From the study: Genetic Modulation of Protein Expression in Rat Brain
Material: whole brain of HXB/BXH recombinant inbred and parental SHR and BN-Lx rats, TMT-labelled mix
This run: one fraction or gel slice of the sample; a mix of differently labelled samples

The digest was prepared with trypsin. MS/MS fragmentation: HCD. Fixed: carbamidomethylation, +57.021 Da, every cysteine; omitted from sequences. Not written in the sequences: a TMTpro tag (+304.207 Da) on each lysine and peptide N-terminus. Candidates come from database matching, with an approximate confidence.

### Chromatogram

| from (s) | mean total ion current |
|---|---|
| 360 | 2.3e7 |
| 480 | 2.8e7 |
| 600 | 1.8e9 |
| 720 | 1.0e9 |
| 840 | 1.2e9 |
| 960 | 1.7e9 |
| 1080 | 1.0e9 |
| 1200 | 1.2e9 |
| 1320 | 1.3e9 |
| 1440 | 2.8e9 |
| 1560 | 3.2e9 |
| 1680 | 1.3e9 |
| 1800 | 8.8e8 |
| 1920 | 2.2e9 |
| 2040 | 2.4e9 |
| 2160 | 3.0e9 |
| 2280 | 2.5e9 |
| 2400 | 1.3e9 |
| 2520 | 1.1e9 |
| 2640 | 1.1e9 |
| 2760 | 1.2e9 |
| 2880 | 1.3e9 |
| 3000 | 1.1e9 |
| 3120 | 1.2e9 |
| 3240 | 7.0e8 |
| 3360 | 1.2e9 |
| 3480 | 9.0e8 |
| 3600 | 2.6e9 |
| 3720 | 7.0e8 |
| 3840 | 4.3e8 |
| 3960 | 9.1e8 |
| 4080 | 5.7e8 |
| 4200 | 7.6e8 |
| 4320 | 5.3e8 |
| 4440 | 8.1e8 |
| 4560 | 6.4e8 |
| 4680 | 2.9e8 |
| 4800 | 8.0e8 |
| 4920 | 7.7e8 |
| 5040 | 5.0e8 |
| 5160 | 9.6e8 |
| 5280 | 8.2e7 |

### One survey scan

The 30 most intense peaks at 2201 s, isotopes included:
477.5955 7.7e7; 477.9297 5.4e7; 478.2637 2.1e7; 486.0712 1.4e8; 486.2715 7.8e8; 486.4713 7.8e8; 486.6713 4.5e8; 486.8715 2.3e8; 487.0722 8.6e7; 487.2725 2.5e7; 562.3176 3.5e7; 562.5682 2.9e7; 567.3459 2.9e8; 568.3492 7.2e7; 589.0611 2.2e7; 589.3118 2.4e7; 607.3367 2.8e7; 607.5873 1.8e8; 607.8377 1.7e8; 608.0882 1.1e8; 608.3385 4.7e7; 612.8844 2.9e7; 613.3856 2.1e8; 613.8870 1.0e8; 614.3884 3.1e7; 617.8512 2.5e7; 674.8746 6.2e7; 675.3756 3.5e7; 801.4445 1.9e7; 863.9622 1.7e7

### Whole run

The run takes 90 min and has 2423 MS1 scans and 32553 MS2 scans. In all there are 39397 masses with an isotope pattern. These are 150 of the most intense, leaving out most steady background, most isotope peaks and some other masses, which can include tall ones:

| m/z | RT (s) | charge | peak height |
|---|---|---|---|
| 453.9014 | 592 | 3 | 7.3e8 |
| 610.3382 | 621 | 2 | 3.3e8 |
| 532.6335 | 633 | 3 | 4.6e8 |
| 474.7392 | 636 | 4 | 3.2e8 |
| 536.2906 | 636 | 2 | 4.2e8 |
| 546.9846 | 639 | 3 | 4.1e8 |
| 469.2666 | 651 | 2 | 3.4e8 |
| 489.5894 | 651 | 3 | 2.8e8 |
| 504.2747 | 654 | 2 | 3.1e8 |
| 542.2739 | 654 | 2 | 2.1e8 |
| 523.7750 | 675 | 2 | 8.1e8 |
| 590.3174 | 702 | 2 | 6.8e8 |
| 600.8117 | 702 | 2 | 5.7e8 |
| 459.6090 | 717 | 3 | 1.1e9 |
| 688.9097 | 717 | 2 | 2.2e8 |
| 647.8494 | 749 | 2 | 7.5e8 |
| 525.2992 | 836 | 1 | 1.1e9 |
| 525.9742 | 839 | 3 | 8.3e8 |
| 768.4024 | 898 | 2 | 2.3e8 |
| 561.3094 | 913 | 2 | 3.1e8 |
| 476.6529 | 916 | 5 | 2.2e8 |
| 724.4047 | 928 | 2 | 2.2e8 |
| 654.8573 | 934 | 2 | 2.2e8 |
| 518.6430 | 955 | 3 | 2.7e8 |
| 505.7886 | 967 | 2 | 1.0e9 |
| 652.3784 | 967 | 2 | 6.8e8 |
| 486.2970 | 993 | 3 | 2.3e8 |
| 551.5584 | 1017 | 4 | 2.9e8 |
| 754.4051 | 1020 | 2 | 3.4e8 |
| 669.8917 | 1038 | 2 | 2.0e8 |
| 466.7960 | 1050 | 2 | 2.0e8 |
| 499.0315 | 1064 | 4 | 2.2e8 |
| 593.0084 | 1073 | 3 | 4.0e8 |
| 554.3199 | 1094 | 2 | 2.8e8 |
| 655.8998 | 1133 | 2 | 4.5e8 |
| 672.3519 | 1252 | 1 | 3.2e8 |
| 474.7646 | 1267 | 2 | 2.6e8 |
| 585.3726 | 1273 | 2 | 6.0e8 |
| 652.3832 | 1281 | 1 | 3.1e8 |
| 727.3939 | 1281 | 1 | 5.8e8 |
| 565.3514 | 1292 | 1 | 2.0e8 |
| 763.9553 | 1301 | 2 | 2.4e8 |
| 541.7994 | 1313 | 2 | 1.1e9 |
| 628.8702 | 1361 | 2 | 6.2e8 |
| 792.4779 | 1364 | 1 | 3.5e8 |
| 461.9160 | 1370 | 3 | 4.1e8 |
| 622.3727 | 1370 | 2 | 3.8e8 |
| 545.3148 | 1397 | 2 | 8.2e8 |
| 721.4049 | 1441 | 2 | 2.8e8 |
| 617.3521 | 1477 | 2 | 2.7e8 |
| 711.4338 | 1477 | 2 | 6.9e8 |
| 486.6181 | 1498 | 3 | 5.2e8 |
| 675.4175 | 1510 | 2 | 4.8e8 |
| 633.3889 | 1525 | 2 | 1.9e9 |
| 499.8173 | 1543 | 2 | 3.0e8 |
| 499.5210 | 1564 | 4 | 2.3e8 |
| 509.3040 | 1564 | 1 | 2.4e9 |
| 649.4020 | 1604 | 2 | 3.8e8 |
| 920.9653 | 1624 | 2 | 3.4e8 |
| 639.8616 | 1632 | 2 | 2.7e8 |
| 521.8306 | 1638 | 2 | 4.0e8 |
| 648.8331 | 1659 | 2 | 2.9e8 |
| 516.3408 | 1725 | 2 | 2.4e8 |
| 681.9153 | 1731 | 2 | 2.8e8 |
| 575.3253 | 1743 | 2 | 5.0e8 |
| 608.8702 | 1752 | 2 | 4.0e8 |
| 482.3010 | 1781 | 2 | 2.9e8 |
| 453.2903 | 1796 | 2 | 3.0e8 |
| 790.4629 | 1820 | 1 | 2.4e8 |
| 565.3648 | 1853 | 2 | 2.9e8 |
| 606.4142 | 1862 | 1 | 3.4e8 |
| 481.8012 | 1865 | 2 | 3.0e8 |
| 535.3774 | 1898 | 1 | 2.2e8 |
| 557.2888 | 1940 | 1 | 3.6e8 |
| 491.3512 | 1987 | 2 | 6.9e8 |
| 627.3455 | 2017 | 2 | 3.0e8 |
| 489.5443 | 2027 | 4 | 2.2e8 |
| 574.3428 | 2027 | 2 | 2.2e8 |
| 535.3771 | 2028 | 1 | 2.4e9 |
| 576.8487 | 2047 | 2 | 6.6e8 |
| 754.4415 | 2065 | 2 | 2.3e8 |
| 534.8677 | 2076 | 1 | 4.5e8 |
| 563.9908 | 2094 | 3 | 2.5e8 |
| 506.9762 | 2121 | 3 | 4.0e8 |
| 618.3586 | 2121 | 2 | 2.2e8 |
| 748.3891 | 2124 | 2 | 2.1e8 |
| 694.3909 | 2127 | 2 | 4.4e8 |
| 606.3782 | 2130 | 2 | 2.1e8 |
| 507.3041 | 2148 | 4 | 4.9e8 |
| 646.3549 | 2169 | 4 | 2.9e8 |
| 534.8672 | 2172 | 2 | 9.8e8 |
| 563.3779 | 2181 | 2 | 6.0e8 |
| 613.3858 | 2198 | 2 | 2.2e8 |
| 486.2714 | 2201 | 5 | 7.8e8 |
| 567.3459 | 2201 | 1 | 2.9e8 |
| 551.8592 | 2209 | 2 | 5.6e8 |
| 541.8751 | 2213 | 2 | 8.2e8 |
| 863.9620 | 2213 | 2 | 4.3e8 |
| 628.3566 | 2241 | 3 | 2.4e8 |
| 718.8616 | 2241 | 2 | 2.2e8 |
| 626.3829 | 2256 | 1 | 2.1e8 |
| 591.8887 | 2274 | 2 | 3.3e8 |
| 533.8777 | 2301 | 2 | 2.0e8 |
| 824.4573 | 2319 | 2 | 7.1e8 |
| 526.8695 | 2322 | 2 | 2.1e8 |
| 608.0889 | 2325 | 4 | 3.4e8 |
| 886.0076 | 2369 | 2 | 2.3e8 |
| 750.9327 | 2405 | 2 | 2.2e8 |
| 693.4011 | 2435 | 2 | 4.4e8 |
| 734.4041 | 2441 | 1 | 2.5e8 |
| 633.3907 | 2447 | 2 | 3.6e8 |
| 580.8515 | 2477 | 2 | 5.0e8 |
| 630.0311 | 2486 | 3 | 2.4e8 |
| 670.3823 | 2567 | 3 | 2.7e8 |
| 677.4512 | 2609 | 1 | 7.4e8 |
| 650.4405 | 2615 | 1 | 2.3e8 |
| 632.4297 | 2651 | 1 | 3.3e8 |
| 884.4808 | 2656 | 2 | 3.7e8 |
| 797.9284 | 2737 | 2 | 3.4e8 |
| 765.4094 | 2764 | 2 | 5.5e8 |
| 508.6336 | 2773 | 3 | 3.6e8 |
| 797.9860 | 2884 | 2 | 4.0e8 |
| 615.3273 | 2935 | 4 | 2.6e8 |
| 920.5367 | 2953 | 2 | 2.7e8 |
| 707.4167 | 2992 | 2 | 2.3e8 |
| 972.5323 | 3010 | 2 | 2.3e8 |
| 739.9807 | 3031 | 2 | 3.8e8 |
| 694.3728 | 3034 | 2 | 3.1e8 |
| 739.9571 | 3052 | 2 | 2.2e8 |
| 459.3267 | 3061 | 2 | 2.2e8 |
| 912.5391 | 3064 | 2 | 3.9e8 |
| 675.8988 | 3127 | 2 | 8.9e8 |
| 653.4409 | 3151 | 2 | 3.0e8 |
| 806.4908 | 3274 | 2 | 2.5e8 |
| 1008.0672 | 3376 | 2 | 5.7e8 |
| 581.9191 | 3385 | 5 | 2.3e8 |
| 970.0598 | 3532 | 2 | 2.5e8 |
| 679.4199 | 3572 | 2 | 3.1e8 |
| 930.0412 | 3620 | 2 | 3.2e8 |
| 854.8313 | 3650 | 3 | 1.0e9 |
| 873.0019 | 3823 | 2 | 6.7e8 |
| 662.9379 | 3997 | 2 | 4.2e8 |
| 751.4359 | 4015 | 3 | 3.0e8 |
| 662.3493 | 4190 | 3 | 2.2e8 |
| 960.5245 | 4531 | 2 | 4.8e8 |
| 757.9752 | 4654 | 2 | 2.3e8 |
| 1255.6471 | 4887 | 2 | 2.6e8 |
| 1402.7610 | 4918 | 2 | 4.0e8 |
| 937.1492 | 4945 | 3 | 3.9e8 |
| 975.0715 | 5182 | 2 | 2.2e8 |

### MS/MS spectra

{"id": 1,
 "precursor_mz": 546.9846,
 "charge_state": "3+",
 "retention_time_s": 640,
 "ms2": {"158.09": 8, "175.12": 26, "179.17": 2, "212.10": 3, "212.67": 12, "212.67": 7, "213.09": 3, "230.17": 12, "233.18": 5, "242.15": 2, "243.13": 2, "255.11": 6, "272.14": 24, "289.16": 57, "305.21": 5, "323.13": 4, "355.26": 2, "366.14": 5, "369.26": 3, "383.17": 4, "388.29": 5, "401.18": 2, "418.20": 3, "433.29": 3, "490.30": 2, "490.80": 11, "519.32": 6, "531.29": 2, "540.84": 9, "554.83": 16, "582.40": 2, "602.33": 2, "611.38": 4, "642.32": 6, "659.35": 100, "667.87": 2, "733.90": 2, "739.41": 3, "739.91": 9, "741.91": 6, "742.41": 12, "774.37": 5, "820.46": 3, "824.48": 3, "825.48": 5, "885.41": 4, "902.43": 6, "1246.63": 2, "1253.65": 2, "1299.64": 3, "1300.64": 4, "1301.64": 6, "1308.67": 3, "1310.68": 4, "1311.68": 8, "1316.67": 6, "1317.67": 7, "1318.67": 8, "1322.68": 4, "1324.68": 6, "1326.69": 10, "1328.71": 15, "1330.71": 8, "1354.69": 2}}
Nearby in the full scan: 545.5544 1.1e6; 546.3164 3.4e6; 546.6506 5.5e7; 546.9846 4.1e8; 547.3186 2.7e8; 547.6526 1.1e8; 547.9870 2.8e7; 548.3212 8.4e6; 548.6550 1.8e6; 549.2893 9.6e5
Proposed sequence: KQDGAIENR (confidence 99%)
Fragment assignments: {"158.09": "y1-17", "175.12": "y1", "242.15": "GAI internal", "243.13": "IE internal", "272.14": "y2-17", "289.16": "y2", "305.21": "whole tag", "369.26": "b1(2+)", "401.18": "y3-17", "418.20": "y3", "433.29": "b2(2+)", "490.80": "b3(2+)", "519.32": "b4(2+)", "531.29": "y4", "554.83": "b5(2+)", "602.33": "y5", "611.38": "b6(2+)", "642.32": "y6-17", "659.35": "y6", "774.37": "y7", "885.41": "y8-17", "902.43": "y8"}

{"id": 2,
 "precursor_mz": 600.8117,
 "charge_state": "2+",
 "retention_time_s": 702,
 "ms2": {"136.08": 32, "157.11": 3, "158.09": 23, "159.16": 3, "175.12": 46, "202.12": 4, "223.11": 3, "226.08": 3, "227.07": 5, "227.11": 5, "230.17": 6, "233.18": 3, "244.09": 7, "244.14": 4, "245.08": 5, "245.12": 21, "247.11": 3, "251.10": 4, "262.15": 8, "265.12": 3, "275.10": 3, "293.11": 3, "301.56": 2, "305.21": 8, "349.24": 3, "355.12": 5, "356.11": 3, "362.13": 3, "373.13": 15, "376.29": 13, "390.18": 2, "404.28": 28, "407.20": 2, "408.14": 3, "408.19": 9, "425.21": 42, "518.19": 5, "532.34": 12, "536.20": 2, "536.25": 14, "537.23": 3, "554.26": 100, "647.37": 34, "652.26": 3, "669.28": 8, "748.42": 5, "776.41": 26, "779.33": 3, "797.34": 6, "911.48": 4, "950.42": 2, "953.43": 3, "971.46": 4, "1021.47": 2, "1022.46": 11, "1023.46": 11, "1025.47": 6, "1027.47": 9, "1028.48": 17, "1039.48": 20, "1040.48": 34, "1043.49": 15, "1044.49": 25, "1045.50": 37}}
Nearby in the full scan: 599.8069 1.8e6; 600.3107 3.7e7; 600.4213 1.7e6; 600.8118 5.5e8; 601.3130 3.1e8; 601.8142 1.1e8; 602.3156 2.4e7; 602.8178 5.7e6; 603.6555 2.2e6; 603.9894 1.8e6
Proposed sequence: VQDEYSR (confidence 99%)
Fragment assignments: {"136.08": "Y immonium", "157.11": "y1-18", "158.09": "y1-17", "175.12": "y1", "223.11": "YS-28 internal", "227.07": "DE-18 internal", "244.09": "QD internal", "244.14": "y2-18", "245.08": "DE internal", "245.12": "y2-17", "251.10": "YS internal", "262.15": "y2", "265.12": "EY-28 internal", "275.10": "EY-18 internal", "293.11": "EY internal", "305.21": "whole tag", "355.12": "QDE-18 internal", "373.13": "QDE internal", "376.29": "a1", "404.28": "b1", "407.20": "y3-18", "408.14": "DEY internal", "408.19": "y3-17", "425.21": "y3", "532.34": "b2", "536.20": "QDEY internal", "536.25": "y4-18", "537.23": "y4-17", "554.26": "y4", "647.37": "b3", "652.26": "y5-17", "669.28": "y5", "748.42": "a4", "776.41": "b4", "779.33": "y6-18", "797.34": "y6"}

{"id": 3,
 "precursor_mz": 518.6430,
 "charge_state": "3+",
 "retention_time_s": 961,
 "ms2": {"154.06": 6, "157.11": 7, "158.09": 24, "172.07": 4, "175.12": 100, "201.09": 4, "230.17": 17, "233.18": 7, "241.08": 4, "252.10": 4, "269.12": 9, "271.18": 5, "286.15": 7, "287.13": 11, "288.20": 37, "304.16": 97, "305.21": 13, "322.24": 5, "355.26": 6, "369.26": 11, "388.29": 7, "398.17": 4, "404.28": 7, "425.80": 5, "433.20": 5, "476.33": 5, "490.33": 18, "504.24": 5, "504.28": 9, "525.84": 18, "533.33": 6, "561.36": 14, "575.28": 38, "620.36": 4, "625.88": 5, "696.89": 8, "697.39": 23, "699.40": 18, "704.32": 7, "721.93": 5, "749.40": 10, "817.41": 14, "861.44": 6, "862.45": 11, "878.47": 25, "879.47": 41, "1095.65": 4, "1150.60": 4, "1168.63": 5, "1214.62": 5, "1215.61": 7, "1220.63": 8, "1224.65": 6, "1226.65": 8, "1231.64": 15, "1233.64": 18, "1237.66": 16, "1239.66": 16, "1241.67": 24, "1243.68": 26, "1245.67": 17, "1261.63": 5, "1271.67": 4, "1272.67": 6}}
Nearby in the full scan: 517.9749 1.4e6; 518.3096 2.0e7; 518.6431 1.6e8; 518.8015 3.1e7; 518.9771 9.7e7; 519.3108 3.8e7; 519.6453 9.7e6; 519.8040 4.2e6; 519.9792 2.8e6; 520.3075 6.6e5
Proposed sequence: KLEAAEER (confidence 99%)
Fragment assignments: {"157.11": "y1-18", "158.09": "y1-17", "175.12": "y1", "201.09": "EA internal", "286.15": "y2-18", "287.13": "y2-17", "304.16": "y2", "305.21": "whole tag", "369.26": "b1(2+)", "425.80": "b2(2+)", "433.20": "y3", "490.33": "b3(2+)", "504.24": "y4", "525.84": "b4(2+)", "561.36": "b5(2+)", "575.28": "y5", "625.88": "b6(2+)", "704.32": "y6", "817.41": "y7"}

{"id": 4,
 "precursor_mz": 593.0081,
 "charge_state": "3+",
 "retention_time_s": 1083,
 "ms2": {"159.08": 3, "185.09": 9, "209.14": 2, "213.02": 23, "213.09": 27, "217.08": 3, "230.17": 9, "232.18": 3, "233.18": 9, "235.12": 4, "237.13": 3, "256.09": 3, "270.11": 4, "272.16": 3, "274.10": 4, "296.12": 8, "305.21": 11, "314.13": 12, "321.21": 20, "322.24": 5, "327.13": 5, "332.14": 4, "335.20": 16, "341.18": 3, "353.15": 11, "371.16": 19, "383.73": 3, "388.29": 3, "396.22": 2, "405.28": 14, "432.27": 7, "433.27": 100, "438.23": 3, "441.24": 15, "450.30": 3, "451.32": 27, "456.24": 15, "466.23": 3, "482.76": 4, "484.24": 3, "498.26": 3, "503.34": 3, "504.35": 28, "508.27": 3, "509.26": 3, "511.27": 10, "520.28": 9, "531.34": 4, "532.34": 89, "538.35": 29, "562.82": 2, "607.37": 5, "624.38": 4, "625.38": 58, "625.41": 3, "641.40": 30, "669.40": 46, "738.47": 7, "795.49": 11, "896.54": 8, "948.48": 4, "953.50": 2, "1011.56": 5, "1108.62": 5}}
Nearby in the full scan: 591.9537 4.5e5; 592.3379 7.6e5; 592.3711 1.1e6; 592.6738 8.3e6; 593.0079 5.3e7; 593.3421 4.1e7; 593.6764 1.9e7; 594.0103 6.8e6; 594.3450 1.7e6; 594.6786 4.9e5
Proposed sequence: QVHPDTGISSK (confidence 99%)
Fragment assignments: {"159.08": "TG internal", "185.09": "PD-28 internal", "209.14": "VH-28 internal", "213.09": "PD internal", "217.08": "DT internal", "235.12": "HP internal", "237.13": "VH internal", "256.09": "DTG-18 internal", "272.16": "TGI internal", "274.10": "DTG internal", "296.12": "PDT-18 internal", "305.21": "whole tag", "314.13": "PDT internal", "335.20": "b3(2+)", "371.16": "PDTG internal", "383.73": "b4(2+)", "405.28": "a1", "433.27": "b1", "441.24": "b5(2+)", "451.32": "y1", "482.76": "b6-18(2+)", "484.24": "PDTGI internal", "504.35": "a2", "511.27": "b7-18(2+)", "520.28": "b7(2+)", "532.34": "b2", "538.35": "y2", "607.37": "y3-18", "625.38": "y3", "641.40": "a3", "669.40": "b3", "738.47": "y4", "795.49": "y5", "896.54": "y6", "1011.56": "y7", "1108.62": "y8"}

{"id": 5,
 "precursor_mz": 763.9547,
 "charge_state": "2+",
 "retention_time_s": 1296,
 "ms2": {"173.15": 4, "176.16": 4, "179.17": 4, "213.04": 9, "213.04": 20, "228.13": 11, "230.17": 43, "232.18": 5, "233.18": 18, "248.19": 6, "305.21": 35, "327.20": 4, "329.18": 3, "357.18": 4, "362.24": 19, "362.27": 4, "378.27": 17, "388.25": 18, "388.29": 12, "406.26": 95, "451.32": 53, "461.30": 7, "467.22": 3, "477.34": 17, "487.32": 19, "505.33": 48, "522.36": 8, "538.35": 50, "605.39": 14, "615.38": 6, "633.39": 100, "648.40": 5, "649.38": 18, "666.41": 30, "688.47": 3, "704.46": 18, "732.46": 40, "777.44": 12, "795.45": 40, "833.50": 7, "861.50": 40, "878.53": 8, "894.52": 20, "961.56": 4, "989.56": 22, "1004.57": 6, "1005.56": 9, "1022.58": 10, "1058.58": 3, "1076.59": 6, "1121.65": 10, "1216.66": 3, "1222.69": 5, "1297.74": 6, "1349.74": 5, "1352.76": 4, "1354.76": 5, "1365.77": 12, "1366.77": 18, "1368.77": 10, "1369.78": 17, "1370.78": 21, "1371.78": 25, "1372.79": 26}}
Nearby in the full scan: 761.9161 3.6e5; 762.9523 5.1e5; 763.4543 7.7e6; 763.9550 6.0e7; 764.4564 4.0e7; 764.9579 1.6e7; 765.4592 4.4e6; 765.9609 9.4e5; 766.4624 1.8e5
Proposed sequence: TVQVEQSK (confidence 99%)
Fragment assignments: {"228.13": "VQ internal", "305.21": "whole tag", "327.20": "VQV internal", "357.18": "QVE internal", "378.27": "a1", "406.26": "b1", "451.32": "y1", "477.34": "a2", "487.32": "b2-18", "505.33": "b2", "538.35": "y2", "605.39": "a3", "615.38": "b3-18", "633.39": "b3", "648.40": "y3-18", "649.38": "y3-17", "666.41": "y3", "704.46": "a4", "732.46": "b4", "777.44": "y4-18", "795.45": "y4", "833.50": "a5", "861.50": "b5", "894.52": "y5", "961.56": "a6", "989.56": "b6", "1004.57": "y6-18", "1005.56": "y6-17", "1022.58": "y6", "1058.58": "b7-18", "1076.59": "b7", "1121.65": "y7"}

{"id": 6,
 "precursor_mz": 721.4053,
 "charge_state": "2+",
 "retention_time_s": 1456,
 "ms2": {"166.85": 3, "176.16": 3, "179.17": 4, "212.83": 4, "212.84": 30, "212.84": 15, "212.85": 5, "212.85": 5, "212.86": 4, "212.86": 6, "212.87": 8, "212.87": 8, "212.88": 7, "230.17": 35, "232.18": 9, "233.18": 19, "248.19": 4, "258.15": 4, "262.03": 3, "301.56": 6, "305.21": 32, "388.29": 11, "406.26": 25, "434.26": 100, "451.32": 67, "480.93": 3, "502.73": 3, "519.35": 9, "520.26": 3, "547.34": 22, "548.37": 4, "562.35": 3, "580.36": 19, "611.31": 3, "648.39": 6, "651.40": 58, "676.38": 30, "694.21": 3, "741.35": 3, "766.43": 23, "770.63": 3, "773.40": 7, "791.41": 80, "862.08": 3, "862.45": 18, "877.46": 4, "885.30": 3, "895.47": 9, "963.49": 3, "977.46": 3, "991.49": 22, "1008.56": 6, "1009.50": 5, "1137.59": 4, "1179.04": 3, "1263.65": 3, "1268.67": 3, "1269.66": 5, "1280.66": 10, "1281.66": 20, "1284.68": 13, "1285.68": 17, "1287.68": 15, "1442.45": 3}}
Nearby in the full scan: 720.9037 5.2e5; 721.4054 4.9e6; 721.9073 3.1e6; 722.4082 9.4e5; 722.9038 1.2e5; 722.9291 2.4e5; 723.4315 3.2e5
Proposed sequence: EIEDAEK (confidence 50%) / ELEDAEK (confidence 50%)
I/L variants: identical fragment masses.
Fragment assignments for the first candidate: {"305.21": "whole tag", "406.26": "a1", "434.26": "b1", "451.32": "y1", "519.35": "a2", "547.34": "b2", "562.35": "y2-18", "580.36": "y2", "648.39": "a3", "651.40": "y3", "676.38": "b3", "766.43": "y4", "773.40": "b4-18", "791.41": "b4", "862.45": "b5", "877.46": "y5-18", "895.47": "y5", "963.49": "a6", "991.49": "b6", "1008.56": "y6"}

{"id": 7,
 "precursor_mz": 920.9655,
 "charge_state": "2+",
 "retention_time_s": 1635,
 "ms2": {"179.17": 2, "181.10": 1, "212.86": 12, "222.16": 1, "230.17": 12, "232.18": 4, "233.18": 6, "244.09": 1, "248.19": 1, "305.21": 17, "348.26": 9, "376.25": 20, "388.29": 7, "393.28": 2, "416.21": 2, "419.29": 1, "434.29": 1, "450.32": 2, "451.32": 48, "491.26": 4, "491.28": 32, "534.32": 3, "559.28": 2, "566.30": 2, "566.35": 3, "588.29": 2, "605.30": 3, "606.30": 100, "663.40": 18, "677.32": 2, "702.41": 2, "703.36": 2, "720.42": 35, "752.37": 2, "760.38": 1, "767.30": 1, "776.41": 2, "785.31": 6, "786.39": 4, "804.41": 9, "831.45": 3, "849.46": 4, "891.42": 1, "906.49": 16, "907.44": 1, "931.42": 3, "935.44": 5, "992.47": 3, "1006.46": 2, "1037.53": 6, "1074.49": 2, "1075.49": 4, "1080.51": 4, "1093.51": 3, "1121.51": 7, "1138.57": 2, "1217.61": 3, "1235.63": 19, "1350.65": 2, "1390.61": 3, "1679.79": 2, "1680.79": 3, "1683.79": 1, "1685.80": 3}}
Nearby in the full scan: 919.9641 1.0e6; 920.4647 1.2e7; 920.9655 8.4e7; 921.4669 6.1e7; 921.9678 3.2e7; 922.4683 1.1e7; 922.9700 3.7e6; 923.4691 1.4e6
Proposed sequence: ADDPTMGEGPDK (confidence 99%)
Fragment assignments: {"244.09": "GEG internal", "305.21": "whole tag", "348.26": "a1", "376.25": "b1", "434.29": "y1-17", "451.32": "y1", "491.28": "b2", "566.35": "y2", "588.29": "b3-18", "606.30": "b3", "663.40": "y3", "702.41": "y4-18", "703.36": "b4", "720.42": "y4", "776.41": "a5", "786.39": "b5-18", "804.41": "b5", "831.45": "y5-18", "849.46": "y5", "906.49": "y6", "935.44": "b6", "992.47": "b7", "1037.53": "y7", "1093.51": "a8", "1121.51": "b8", "1138.57": "y8", "1217.61": "y9-18", "1235.63": "y9", "1350.65": "y10", "1390.61": "b11"}

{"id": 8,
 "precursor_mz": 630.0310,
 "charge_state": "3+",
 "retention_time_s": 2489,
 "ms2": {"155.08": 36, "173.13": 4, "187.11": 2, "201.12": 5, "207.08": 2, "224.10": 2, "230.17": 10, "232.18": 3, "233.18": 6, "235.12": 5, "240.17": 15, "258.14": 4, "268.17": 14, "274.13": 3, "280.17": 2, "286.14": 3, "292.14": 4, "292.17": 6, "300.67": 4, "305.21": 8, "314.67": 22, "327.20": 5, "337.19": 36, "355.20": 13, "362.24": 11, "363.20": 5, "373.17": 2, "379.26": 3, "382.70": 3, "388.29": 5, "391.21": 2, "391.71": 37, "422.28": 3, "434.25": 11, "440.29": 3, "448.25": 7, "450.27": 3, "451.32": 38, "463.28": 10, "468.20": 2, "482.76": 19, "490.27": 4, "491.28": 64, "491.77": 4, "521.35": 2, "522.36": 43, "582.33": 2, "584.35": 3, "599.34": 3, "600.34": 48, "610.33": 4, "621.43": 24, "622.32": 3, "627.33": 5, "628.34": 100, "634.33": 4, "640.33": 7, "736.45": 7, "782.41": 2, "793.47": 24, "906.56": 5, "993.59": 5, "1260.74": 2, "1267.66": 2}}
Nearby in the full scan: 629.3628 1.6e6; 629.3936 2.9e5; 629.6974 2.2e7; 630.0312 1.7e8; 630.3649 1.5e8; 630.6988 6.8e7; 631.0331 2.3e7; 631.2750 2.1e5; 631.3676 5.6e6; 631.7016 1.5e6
Proposed sequence: GEHPGLSIGDVAK (confidence 99%)
Fragment assignments: {"155.08": "PG internal", "173.13": "LS-28 internal", "201.12": "LS internal", "235.12": "HP internal", "258.14": "GLS internal", "268.17": "PGL internal", "286.14": "IGD internal", "292.14": "HPG internal", "305.21": "whole tag", "314.67": "b3(2+)", "355.20": "PGLS internal", "362.24": "b1", "363.20": "b4(2+)", "373.17": "SIGD internal", "382.70": "b5-18(2+)", "391.71": "b5(2+)", "448.25": "b6(2+)", "451.32": "y1", "463.28": "a2", "482.76": "b7-18(2+)", "491.28": "b2", "491.77": "b7(2+)", "522.36": "y2", "600.34": "a3", "610.33": "b3-18", "621.43": "y3", "628.34": "b3", "634.33": "b10(2+)", "736.45": "y4", "782.41": "b5", "793.47": "y5", "906.56": "y6", "993.59": "y7", "1260.74": "y10", "1267.66": "b10"}

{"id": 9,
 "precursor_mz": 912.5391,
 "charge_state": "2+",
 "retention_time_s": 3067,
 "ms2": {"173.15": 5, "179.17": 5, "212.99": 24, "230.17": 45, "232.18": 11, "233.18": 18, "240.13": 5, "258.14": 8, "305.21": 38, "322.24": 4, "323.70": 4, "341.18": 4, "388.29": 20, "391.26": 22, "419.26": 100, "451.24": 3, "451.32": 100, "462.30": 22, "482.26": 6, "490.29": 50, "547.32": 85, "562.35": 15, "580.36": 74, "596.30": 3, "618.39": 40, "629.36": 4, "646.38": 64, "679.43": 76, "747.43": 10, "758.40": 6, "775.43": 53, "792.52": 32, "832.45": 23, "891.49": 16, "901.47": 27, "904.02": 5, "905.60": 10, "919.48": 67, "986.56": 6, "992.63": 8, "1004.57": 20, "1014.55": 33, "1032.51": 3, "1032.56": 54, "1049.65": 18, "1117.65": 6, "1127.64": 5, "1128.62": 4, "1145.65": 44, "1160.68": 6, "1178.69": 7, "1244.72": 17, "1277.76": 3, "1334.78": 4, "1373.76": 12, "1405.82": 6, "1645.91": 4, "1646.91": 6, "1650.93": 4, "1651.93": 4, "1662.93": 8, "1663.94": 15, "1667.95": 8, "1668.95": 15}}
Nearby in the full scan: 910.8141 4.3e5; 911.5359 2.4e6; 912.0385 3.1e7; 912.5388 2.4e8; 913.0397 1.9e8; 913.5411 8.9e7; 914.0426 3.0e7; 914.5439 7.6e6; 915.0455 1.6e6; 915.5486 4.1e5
Proposed sequence: NAGVEGSLIVEK (confidence 99%)
Fragment assignments: {"240.13": "GSL-18 internal", "258.14": "GSL internal", "305.21": "whole tag", "391.26": "a1", "419.26": "b1", "451.32": "y1", "462.30": "a2", "490.29": "b2", "547.32": "b3", "562.35": "y2-18", "580.36": "y2", "618.39": "a4", "629.36": "b4-17", "646.38": "b4", "679.43": "y3", "747.43": "a5", "758.40": "b5-17", "775.43": "b5", "792.52": "y4", "832.45": "b6", "891.49": "a7", "901.47": "b7-18", "904.02": "p-17(2+)", "905.60": "y5", "919.48": "b7", "992.63": "y6", "1004.57": "a8", "1014.55": "b8-18", "1032.56": "b8", "1049.65": "y7", "1117.65": "a9", "1127.64": "b9-18", "1128.62": "b9-17", "1145.65": "b9", "1160.68": "y8-18", "1178.69": "y8", "1244.72": "b10", "1277.76": "y9", "1334.78": "y10", "1373.76": "b11", "1405.82": "y11"}

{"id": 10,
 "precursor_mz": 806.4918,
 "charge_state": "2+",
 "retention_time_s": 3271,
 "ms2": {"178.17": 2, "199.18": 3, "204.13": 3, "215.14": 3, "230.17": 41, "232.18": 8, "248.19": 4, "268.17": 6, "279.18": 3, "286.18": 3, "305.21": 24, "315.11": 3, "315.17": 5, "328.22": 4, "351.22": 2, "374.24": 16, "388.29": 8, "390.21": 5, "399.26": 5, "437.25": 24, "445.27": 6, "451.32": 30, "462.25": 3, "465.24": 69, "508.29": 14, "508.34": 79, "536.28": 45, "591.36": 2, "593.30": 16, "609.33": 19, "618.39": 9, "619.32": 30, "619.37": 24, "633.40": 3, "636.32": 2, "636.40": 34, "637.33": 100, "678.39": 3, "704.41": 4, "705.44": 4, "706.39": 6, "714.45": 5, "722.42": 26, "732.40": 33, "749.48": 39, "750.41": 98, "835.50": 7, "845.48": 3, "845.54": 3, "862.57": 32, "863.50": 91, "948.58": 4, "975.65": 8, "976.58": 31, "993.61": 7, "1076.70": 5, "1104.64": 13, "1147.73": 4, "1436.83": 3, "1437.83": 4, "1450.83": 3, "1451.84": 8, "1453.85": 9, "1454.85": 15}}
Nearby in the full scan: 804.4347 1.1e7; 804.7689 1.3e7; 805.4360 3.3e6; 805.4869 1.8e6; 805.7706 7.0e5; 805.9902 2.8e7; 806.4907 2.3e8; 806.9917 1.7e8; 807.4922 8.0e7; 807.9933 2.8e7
Proposed sequence: CATILLQGK (confidence 99%)
Fragment assignments: {"215.14": "TI internal", "268.17": "ATI-18 internal", "286.18": "ATI internal", "305.21": "whole tag", "328.22": "TIL internal", "399.26": "ATIL internal", "437.25": "a1", "451.32": "y1", "465.24": "b1", "508.29": "a2", "508.34": "y2", "536.28": "b2", "609.33": "a3", "618.39": "y3-18", "619.32": "b3-18", "619.37": "y3-17", "636.40": "y3", "637.33": "b3", "722.42": "a4", "732.40": "b4-18", "749.48": "y4", "750.41": "b4", "835.50": "a5", "845.48": "b5-18", "845.54": "y5-17", "862.57": "y5", "863.50": "b5", "948.58": "a6", "975.65": "y6", "976.58": "b6", "1076.70": "y7", "1104.64": "b7", "1147.73": "y8"}

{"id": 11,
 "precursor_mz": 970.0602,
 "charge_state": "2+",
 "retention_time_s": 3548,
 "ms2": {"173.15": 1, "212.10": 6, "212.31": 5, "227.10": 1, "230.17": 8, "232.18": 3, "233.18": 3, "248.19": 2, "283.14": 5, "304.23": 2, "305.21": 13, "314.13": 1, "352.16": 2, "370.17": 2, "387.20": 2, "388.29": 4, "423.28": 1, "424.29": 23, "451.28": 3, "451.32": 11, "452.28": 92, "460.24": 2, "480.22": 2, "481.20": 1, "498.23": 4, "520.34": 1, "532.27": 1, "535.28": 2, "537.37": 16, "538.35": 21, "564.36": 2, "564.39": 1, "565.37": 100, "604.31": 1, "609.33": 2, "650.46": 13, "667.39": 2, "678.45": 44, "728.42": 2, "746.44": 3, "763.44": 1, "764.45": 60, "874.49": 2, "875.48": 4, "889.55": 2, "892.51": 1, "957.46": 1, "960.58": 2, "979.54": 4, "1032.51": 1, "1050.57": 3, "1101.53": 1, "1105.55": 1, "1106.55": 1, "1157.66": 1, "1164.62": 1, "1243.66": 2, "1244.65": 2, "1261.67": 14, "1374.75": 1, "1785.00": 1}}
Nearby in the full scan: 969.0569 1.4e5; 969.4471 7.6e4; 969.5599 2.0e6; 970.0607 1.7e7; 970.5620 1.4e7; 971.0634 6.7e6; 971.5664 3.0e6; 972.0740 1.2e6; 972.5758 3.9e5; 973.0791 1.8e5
Proposed sequence: FLIPNASQPESK (confidence 99%)
Fragment assignments: {"212.10": "PN internal", "227.10": "PE internal", "283.14": "PNA internal", "305.21": "whole tag", "314.13": "PES internal", "370.17": "PNAS internal", "424.29": "a1", "451.32": "y1", "452.28": "b1", "498.23": "PNASQ internal", "520.34": "y2-18", "537.37": "a2", "538.35": "y2", "565.37": "b2", "650.46": "a3", "667.39": "y3", "678.45": "b3", "746.44": "y4-18", "764.45": "y4", "874.49": "y5-18", "875.48": "y5-17", "889.55": "b5", "892.51": "y5", "960.58": "b6", "979.54": "y6", "1050.57": "y7", "1157.66": "b8-18", "1164.62": "y8", "1243.66": "y9-18", "1244.65": "y9-17", "1261.67": "y9", "1374.75": "y10"}

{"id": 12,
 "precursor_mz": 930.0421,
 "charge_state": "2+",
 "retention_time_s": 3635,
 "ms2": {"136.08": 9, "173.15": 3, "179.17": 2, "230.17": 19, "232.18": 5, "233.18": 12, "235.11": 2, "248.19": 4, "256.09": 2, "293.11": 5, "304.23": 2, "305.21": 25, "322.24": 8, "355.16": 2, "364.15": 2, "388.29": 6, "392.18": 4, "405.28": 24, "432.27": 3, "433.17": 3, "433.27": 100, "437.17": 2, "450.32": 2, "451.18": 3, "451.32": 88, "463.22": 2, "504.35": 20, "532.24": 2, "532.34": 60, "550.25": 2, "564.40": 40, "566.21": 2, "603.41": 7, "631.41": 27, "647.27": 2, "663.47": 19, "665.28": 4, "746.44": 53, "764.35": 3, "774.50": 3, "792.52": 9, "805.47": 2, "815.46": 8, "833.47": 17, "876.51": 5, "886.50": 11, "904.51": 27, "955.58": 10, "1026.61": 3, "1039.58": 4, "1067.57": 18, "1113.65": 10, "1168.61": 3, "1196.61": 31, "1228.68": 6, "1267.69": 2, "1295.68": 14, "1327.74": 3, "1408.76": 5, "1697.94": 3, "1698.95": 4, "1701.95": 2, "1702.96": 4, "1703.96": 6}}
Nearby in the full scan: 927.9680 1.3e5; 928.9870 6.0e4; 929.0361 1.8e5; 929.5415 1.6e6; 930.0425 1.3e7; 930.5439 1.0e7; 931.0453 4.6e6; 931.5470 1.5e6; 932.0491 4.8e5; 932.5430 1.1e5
Proposed sequence: QVVDSAYEVIK (confidence 99%)
Fragment assignments: {"136.08": "Y immonium", "235.11": "AY internal", "293.11": "YE internal", "305.21": "whole tag", "364.15": "AYE internal", "392.18": "YEV internal", "405.28": "a1", "433.27": "b1", "437.17": "DSAY internal", "451.18": "SAYE internal", "451.32": "y1", "463.22": "AYEV internal", "504.35": "a2", "532.34": "b2", "564.40": "y2", "603.41": "a3", "631.41": "b3", "663.47": "y3", "746.44": "b4", "774.50": "y4-18", "792.52": "y4", "805.47": "a5", "815.46": "b5-18", "833.47": "b5", "876.51": "a6", "886.50": "b6-18", "904.51": "b6", "955.58": "y5", "1026.61": "y6", "1039.58": "a7", "1067.57": "b7", "1113.65": "y7", "1168.61": "a8", "1196.61": "b8", "1228.68": "y8", "1267.69": "a9", "1295.68": "b9", "1327.74": "y9", "1408.76": "b10"}

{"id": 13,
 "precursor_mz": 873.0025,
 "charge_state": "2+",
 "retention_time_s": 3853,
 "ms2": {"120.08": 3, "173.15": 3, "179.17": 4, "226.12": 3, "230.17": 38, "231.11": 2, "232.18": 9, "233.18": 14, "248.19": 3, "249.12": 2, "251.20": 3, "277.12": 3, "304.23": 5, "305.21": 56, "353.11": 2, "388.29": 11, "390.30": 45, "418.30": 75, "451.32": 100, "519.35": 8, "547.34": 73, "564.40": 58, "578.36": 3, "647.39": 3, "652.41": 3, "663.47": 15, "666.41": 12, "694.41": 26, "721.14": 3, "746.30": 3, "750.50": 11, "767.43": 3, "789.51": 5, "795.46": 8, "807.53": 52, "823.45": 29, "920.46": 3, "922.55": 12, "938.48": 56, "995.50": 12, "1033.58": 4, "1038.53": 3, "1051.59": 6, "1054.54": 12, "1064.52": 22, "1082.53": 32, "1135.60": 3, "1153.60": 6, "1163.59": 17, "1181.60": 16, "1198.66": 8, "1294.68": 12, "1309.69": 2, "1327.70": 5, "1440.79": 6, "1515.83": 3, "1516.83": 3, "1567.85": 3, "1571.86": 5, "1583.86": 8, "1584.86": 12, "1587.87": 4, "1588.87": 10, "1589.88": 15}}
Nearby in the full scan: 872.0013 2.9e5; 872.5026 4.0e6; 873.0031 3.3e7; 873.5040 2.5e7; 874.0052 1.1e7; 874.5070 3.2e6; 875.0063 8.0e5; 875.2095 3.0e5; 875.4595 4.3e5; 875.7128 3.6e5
Proposed sequence: LEFEDGSVLK (confidence 99%)
Fragment assignments: {"120.08": "F immonium", "249.12": "EF-28 internal", "277.12": "EF internal", "305.21": "whole tag", "390.30": "a1", "418.30": "b1", "451.32": "y1", "519.35": "a2", "547.34": "b2", "564.40": "y2", "663.47": "y3", "666.41": "a3", "694.41": "b3", "750.50": "y4", "789.51": "y5-18", "795.46": "a4", "807.53": "y5", "823.45": "b4", "920.46": "b5-18", "922.55": "y6", "938.48": "b5", "995.50": "b6", "1033.58": "y7-18", "1051.59": "y7", "1054.54": "a7", "1064.52": "b7-18", "1082.53": "b7", "1153.60": "a8", "1163.59": "b8-18", "1181.60": "b8", "1198.66": "y8", "1294.68": "b9", "1309.69": "y9-18", "1327.70": "y9"}

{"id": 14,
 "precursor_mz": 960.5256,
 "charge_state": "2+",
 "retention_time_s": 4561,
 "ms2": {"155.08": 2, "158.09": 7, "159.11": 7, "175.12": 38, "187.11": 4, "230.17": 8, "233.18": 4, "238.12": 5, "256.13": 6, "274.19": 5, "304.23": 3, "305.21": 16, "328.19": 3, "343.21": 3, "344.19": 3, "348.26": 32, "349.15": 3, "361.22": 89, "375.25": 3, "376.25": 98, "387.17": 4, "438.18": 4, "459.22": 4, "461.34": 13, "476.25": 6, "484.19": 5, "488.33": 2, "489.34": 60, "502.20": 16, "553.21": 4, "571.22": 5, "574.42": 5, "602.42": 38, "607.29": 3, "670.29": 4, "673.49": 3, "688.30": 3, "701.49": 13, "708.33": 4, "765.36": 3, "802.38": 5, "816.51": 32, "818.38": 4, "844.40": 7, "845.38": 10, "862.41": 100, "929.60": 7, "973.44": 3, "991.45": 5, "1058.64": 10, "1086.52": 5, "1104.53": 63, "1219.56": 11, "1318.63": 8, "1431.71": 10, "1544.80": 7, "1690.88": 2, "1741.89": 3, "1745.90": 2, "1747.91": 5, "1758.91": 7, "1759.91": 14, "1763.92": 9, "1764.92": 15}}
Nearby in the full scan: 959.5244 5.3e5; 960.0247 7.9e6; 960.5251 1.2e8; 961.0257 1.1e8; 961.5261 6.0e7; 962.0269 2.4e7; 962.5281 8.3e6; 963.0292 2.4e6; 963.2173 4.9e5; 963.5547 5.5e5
Proposed sequence: AILVDLEPGTMDSVR (confidence 99%)
Fragment assignments: {"155.08": "PG internal", "158.09": "y1-17", "159.11": "SV-28 internal", "175.12": "y1", "187.11": "SV internal", "238.12": "PGT-18 internal", "256.13": "PGT internal", "274.19": "y2", "305.21": "whole tag", "328.19": "LVD internal", "343.21": "y3-18", "344.19": "y3-17", "348.26": "a1", "361.22": "y3", "376.25": "b1", "387.17": "PGTM internal", "459.22": "y4-17", "461.34": "a2", "476.25": "y4", "489.34": "b2", "502.20": "PGTMD internal", "574.42": "a3", "602.42": "b3", "607.29": "y5", "673.49": "a4", "701.49": "b4", "708.33": "y6", "765.36": "y7", "816.51": "b5", "844.40": "y8-18", "845.38": "y8-17", "862.41": "y8", "929.60": "b6", "973.44": "y9-18", "991.45": "y9", "1058.64": "b7", "1086.52": "y10-18", "1104.53": "y10", "1219.56": "y11", "1318.63": "y12", "1431.71": "y13", "1544.80": "y14"}

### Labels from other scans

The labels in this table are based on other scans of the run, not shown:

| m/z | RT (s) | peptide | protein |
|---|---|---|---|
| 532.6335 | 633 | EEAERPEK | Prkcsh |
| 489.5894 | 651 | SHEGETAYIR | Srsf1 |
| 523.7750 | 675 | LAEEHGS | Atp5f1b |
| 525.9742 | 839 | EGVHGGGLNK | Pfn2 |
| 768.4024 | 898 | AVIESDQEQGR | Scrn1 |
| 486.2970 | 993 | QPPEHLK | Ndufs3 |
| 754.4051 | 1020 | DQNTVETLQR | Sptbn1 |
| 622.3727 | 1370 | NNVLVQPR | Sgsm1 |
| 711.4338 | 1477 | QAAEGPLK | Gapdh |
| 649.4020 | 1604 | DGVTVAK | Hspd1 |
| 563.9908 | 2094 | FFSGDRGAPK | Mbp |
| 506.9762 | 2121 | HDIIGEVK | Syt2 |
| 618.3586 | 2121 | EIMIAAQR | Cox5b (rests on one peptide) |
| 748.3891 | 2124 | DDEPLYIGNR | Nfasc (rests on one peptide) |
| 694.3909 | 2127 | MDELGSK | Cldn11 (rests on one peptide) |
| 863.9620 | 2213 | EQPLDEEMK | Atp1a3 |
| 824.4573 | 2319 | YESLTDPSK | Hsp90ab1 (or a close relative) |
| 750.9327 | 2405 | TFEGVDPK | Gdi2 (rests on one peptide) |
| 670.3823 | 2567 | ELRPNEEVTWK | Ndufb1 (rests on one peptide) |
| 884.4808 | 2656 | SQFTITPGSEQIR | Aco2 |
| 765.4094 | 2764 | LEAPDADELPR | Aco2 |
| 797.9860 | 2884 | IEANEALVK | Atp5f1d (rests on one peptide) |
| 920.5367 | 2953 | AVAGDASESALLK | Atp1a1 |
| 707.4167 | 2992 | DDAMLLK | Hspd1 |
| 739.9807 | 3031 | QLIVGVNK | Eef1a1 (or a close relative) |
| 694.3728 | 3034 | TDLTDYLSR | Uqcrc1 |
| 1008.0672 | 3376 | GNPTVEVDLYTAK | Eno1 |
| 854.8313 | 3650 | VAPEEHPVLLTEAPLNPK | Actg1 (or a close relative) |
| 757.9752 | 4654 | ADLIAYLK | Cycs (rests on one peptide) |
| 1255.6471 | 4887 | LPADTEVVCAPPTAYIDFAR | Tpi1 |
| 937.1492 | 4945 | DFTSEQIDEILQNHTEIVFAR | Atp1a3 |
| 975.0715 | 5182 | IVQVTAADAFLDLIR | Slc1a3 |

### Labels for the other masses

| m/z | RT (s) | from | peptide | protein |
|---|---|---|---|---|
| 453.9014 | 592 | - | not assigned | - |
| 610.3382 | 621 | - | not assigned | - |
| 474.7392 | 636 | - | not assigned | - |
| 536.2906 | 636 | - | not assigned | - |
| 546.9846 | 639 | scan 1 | KQDGAIENR | Atp2b1 |
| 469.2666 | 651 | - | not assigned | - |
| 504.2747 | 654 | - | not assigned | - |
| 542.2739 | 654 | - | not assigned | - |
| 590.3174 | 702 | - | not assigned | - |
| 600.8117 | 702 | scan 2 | VQDEYSR | Sv2a |
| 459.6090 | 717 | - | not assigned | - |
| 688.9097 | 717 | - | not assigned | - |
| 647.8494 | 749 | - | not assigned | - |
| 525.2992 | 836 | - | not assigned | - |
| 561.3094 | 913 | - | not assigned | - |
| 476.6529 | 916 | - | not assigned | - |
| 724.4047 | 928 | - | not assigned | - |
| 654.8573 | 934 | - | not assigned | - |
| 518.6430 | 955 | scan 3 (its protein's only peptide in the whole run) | KLEAAEER | Stmn4 (or a close relative) (rests on one peptide) |
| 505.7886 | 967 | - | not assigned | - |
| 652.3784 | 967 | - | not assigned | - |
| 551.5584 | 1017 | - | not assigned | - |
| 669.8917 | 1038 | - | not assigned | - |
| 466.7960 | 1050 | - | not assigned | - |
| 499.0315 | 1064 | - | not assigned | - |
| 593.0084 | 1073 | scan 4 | QVHPDTGISSK | Hist3h2ba (or a close relative) |
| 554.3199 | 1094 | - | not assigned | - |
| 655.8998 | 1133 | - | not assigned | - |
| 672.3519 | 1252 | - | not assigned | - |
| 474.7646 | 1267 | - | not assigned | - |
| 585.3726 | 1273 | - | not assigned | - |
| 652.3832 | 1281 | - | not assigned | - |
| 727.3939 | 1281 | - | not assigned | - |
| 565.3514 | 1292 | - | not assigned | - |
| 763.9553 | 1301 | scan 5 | TVQVEQSK | Septin7 |
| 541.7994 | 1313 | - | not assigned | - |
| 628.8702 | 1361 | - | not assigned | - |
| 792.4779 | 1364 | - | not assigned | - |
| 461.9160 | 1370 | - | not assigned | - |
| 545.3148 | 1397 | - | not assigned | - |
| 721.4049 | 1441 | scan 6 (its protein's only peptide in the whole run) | EIEDAEK (I or L uncertain) | Ahcyl1 (rests on one peptide) |
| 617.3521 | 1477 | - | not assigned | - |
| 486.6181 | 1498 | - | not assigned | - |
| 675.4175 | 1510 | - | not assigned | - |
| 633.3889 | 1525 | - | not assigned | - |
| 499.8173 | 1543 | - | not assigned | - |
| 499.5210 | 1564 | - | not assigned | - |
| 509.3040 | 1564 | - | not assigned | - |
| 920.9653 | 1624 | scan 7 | ADDPTMGEGPDK | Stxbp1 |
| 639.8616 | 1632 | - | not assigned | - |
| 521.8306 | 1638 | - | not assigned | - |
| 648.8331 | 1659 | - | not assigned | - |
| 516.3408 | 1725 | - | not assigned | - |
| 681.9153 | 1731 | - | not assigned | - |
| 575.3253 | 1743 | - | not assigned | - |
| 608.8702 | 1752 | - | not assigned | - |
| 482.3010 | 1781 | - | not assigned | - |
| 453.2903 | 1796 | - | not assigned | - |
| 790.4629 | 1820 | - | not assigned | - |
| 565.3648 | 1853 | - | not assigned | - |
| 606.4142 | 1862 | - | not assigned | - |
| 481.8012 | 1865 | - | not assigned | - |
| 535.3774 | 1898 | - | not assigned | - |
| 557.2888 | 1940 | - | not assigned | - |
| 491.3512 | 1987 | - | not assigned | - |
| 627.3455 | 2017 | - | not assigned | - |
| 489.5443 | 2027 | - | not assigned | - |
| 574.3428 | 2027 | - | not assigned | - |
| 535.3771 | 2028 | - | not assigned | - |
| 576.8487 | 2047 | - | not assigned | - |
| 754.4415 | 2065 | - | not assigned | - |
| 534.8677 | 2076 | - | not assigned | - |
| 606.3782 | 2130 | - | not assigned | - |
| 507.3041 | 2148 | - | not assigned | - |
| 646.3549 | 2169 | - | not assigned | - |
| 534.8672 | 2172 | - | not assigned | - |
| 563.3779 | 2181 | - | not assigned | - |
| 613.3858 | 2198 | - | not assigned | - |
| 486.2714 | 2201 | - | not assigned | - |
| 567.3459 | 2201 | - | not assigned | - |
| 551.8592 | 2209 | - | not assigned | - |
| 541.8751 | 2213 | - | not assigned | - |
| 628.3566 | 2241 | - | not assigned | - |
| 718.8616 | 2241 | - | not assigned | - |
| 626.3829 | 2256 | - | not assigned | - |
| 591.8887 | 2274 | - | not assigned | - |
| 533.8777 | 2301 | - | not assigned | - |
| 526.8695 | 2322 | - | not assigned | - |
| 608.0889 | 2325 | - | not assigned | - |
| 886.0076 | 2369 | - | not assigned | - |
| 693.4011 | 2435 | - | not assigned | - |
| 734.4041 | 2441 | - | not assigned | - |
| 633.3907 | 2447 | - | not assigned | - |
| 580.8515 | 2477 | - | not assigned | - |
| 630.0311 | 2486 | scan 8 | GEHPGLSIGDVAK | Hmgb1 |
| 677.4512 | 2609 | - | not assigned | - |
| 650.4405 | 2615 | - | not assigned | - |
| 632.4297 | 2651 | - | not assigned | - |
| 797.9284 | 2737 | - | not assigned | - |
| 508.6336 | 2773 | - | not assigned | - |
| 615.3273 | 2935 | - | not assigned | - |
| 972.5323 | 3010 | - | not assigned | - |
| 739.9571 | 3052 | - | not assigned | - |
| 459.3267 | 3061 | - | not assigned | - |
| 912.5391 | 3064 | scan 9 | NAGVEGSLIVEK | Hspd1 |
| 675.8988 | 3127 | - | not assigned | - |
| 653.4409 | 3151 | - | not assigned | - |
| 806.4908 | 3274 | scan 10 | CATILLQGK | Atp1a3 |
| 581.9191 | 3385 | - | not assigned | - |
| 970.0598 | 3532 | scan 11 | FLIPNASQPESK | Ywhaz |
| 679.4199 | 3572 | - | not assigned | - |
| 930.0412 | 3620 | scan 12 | QVVDSAYEVIK | Ldha |
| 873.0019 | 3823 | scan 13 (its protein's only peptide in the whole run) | LEFEDGSVLK | Uchl1 (rests on one peptide) |
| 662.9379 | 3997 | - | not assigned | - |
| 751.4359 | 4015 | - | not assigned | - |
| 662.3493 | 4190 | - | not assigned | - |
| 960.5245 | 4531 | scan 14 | AILVDLEPGTMDSVR | Tubb3 (or a close relative) |
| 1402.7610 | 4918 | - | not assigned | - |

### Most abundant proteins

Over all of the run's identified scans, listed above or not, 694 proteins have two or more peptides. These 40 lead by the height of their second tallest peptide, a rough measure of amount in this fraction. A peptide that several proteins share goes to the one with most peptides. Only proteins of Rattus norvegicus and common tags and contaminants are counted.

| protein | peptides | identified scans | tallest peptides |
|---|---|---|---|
| Sodium/potassium-transporting ATPase subunit alpha-3 (Atp1a3, P06687) | 11 | 69 | 4.3e8 3.9e8 2.5e8 |
| 60 kDa heat shock protein, mitochondrial (Hspd1, P63039) | 8 | 36 | 3.9e8 3.8e8 2.3e8 |
| Aconitate hydratase, mitochondrial (Aco2, Q9ER34) | 5 | 11 | 5.5e8 3.7e8 2.6e8 |
| Spectrin alpha chain, non-erythrocytic 1 (Sptan1, P16086) | 22 | 44 | 6.9e8 1.8e8 1.8e8 |
| Histone H3.1 (Q6LED0) (or a close relative) | 3 | 14 | 1.7e9 1.7e8 1.1e6 |
| Myelin basic protein (Mbp, P02688) | 5 | 24 | 2.5e8 1.4e8 1.9e7 |
| Plasma membrane calcium-transporting ATPase 2 (Atp2b2, P11506) | 4 | 11 | 1.8e8 1.4e8 2.0e7 |
| Alpha-enolase (Eno1, P04764) | 9 | 40 | 5.7e8 1.3e8 3.6e7 |
| NADH dehydrogenase [ubiquinone] iron-sulfur protein 3, mitochondrial (Ndufs3, D3ZG43) | 3 | 10 | 2.3e8 1.2e8 6.8e5 |
| Clathrin heavy chain 1 (Cltc, P11442) | 6 | 12 | 1.2e8 1.1e8 2.1e7 |
| Dihydrolipoyl dehydrogenase, mitochondrial (Dld, Q6P6R2) | 2 | 9 | 1.6e8 1.1e8 |
| Alpha-internexin (Ina, P23565) | 6 | 21 | 1.8e8 1.0e8 1.4e7 |
| Plasma membrane calcium-transporting ATPase 1 (Atp2b1, P11505) | 2 | 5 | 4.1e8 1.0e8 |
| Serine/arginine-rich splicing factor 1 (Srsf1, A0A8I6GMR8) | 3 | 6 | 2.8e8 9.9e7 2.5e7 |
| Sodium/potassium-transporting ATPase subunit alpha-1 (Atp1a1, P06685) | 6 | 30 | 2.7e8 9.7e7 2.3e6 |
| Microtubule-associated protein 6 (Map6, Q63560) | 6 | 11 | 1.0e8 9.5e7 1.2e7 |
| Cytochrome c-1 (Cyc1, D3ZFQ8) | 2 | 7 | 9.0e7 8.2e7 |
| Hemoglobin subunit beta-2 (P11517) | 4 | 10 | 7.8e7 7.8e7 1.2e6 |
| Neural cell adhesion molecule 1 (Ncam1, P13596) | 3 | 8 | 1.5e8 6.8e7 7.4e6 |
| Glucose-6-phosphate isomerase (Gpi, Q6P6V0) | 6 | 21 | 1.6e8 6.7e7 5.3e7 |
| Cytoplasmic dynein 1 heavy chain 1 (Dync1h1, P38650) | 7 | 12 | 1.0e8 6.7e7 3.1e7 |
| ATP synthase F(1) complex subunit alpha, mitochondrial (Atp5f1a, P15999) | 6 | 18 | 7.5e7 6.5e7 2.4e7 |
| Protein kinase C and casein kinase substrate in neurons protein 1 (Pacsin1, Q9Z0W5) | 4 | 13 | 8.3e7 6.3e7 3.6e7 |
| Endoplasmic reticulum chaperone BiP (Hspa5, P06761) | 3 | 8 | 6.5e7 5.8e7 4.2e6 |
| Contactin-1 (Cntn1, Q63198) | 5 | 13 | 1.1e8 5.7e7 5.8e6 |
| Syntaxin-binding protein 1 (Stxbp1, P61765) | 6 | 33 | 3.4e8 5.6e7 2.6e7 |
| Microtubule-associated protein 1B (Map1b, P15205) | 8 | 11 | 1.8e8 5.4e7 1.5e7 |
| Vesicle-fusing ATPase (Nsf, Q9QUL6) | 6 | 20 | 2.8e8 5.2e7 4.8e7 |
| Tubulin beta-3 chain (Tubb3, Q4QRB4) | 8 | 77 | 4.8e8 5.0e7 1.5e7 |
| Far upstream element-binding protein 2 (Khsrp, Q99PF5) | 3 | 4 | 7.1e7 5.0e7 9.5e5 |
| 3-hydroxyisobutyrate dehydrogenase, mitochondrial (Hibadh, P29266) | 2 | 6 | 5.1e7 4.9e7 |
| Microtubule-associated protein 2 (Map2, P15146) | 8 | 11 | 5.1e7 4.8e7 1.4e7 |
| Oxidation resistance protein 1 (Oxr1, Q4V8B0) | 3 | 9 | 1.9e8 4.8e7 3.2e7 |
| Pyruvate kinase PKM (Pkm, P11980) | 5 | 18 | 1.5e8 4.5e7 1.7e7 |
| V-type proton ATPase catalytic subunit A (Atp6v1a, A0A1W2Q641) | 4 | 6 | 8.9e7 4.1e7 4.0e6 |
| Stress-induced-phosphoprotein 1 (Stip1, O35814) | 7 | 13 | 1.3e8 4.0e7 3.9e7 |
| Hemoglobin subunit alpha-1/2 (Hba1, P01946) | 5 | 11 | 7.2e7 3.9e7 5.2e6 |
| Triosephosphate isomerase (Tpi1, P48500) | 2 | 7 | 2.6e8 3.9e7 |
| Actin, cytoplasmic 2 (Actg1, P63259) | 12 | 33 | 1.0e9 3.6e7 2.3e7 |
| Sodium/potassium-transporting ATPase subunit alpha-2 (Atp1a2, P06686) | 4 | 21 | 7.6e7 3.6e7 2.1e7 |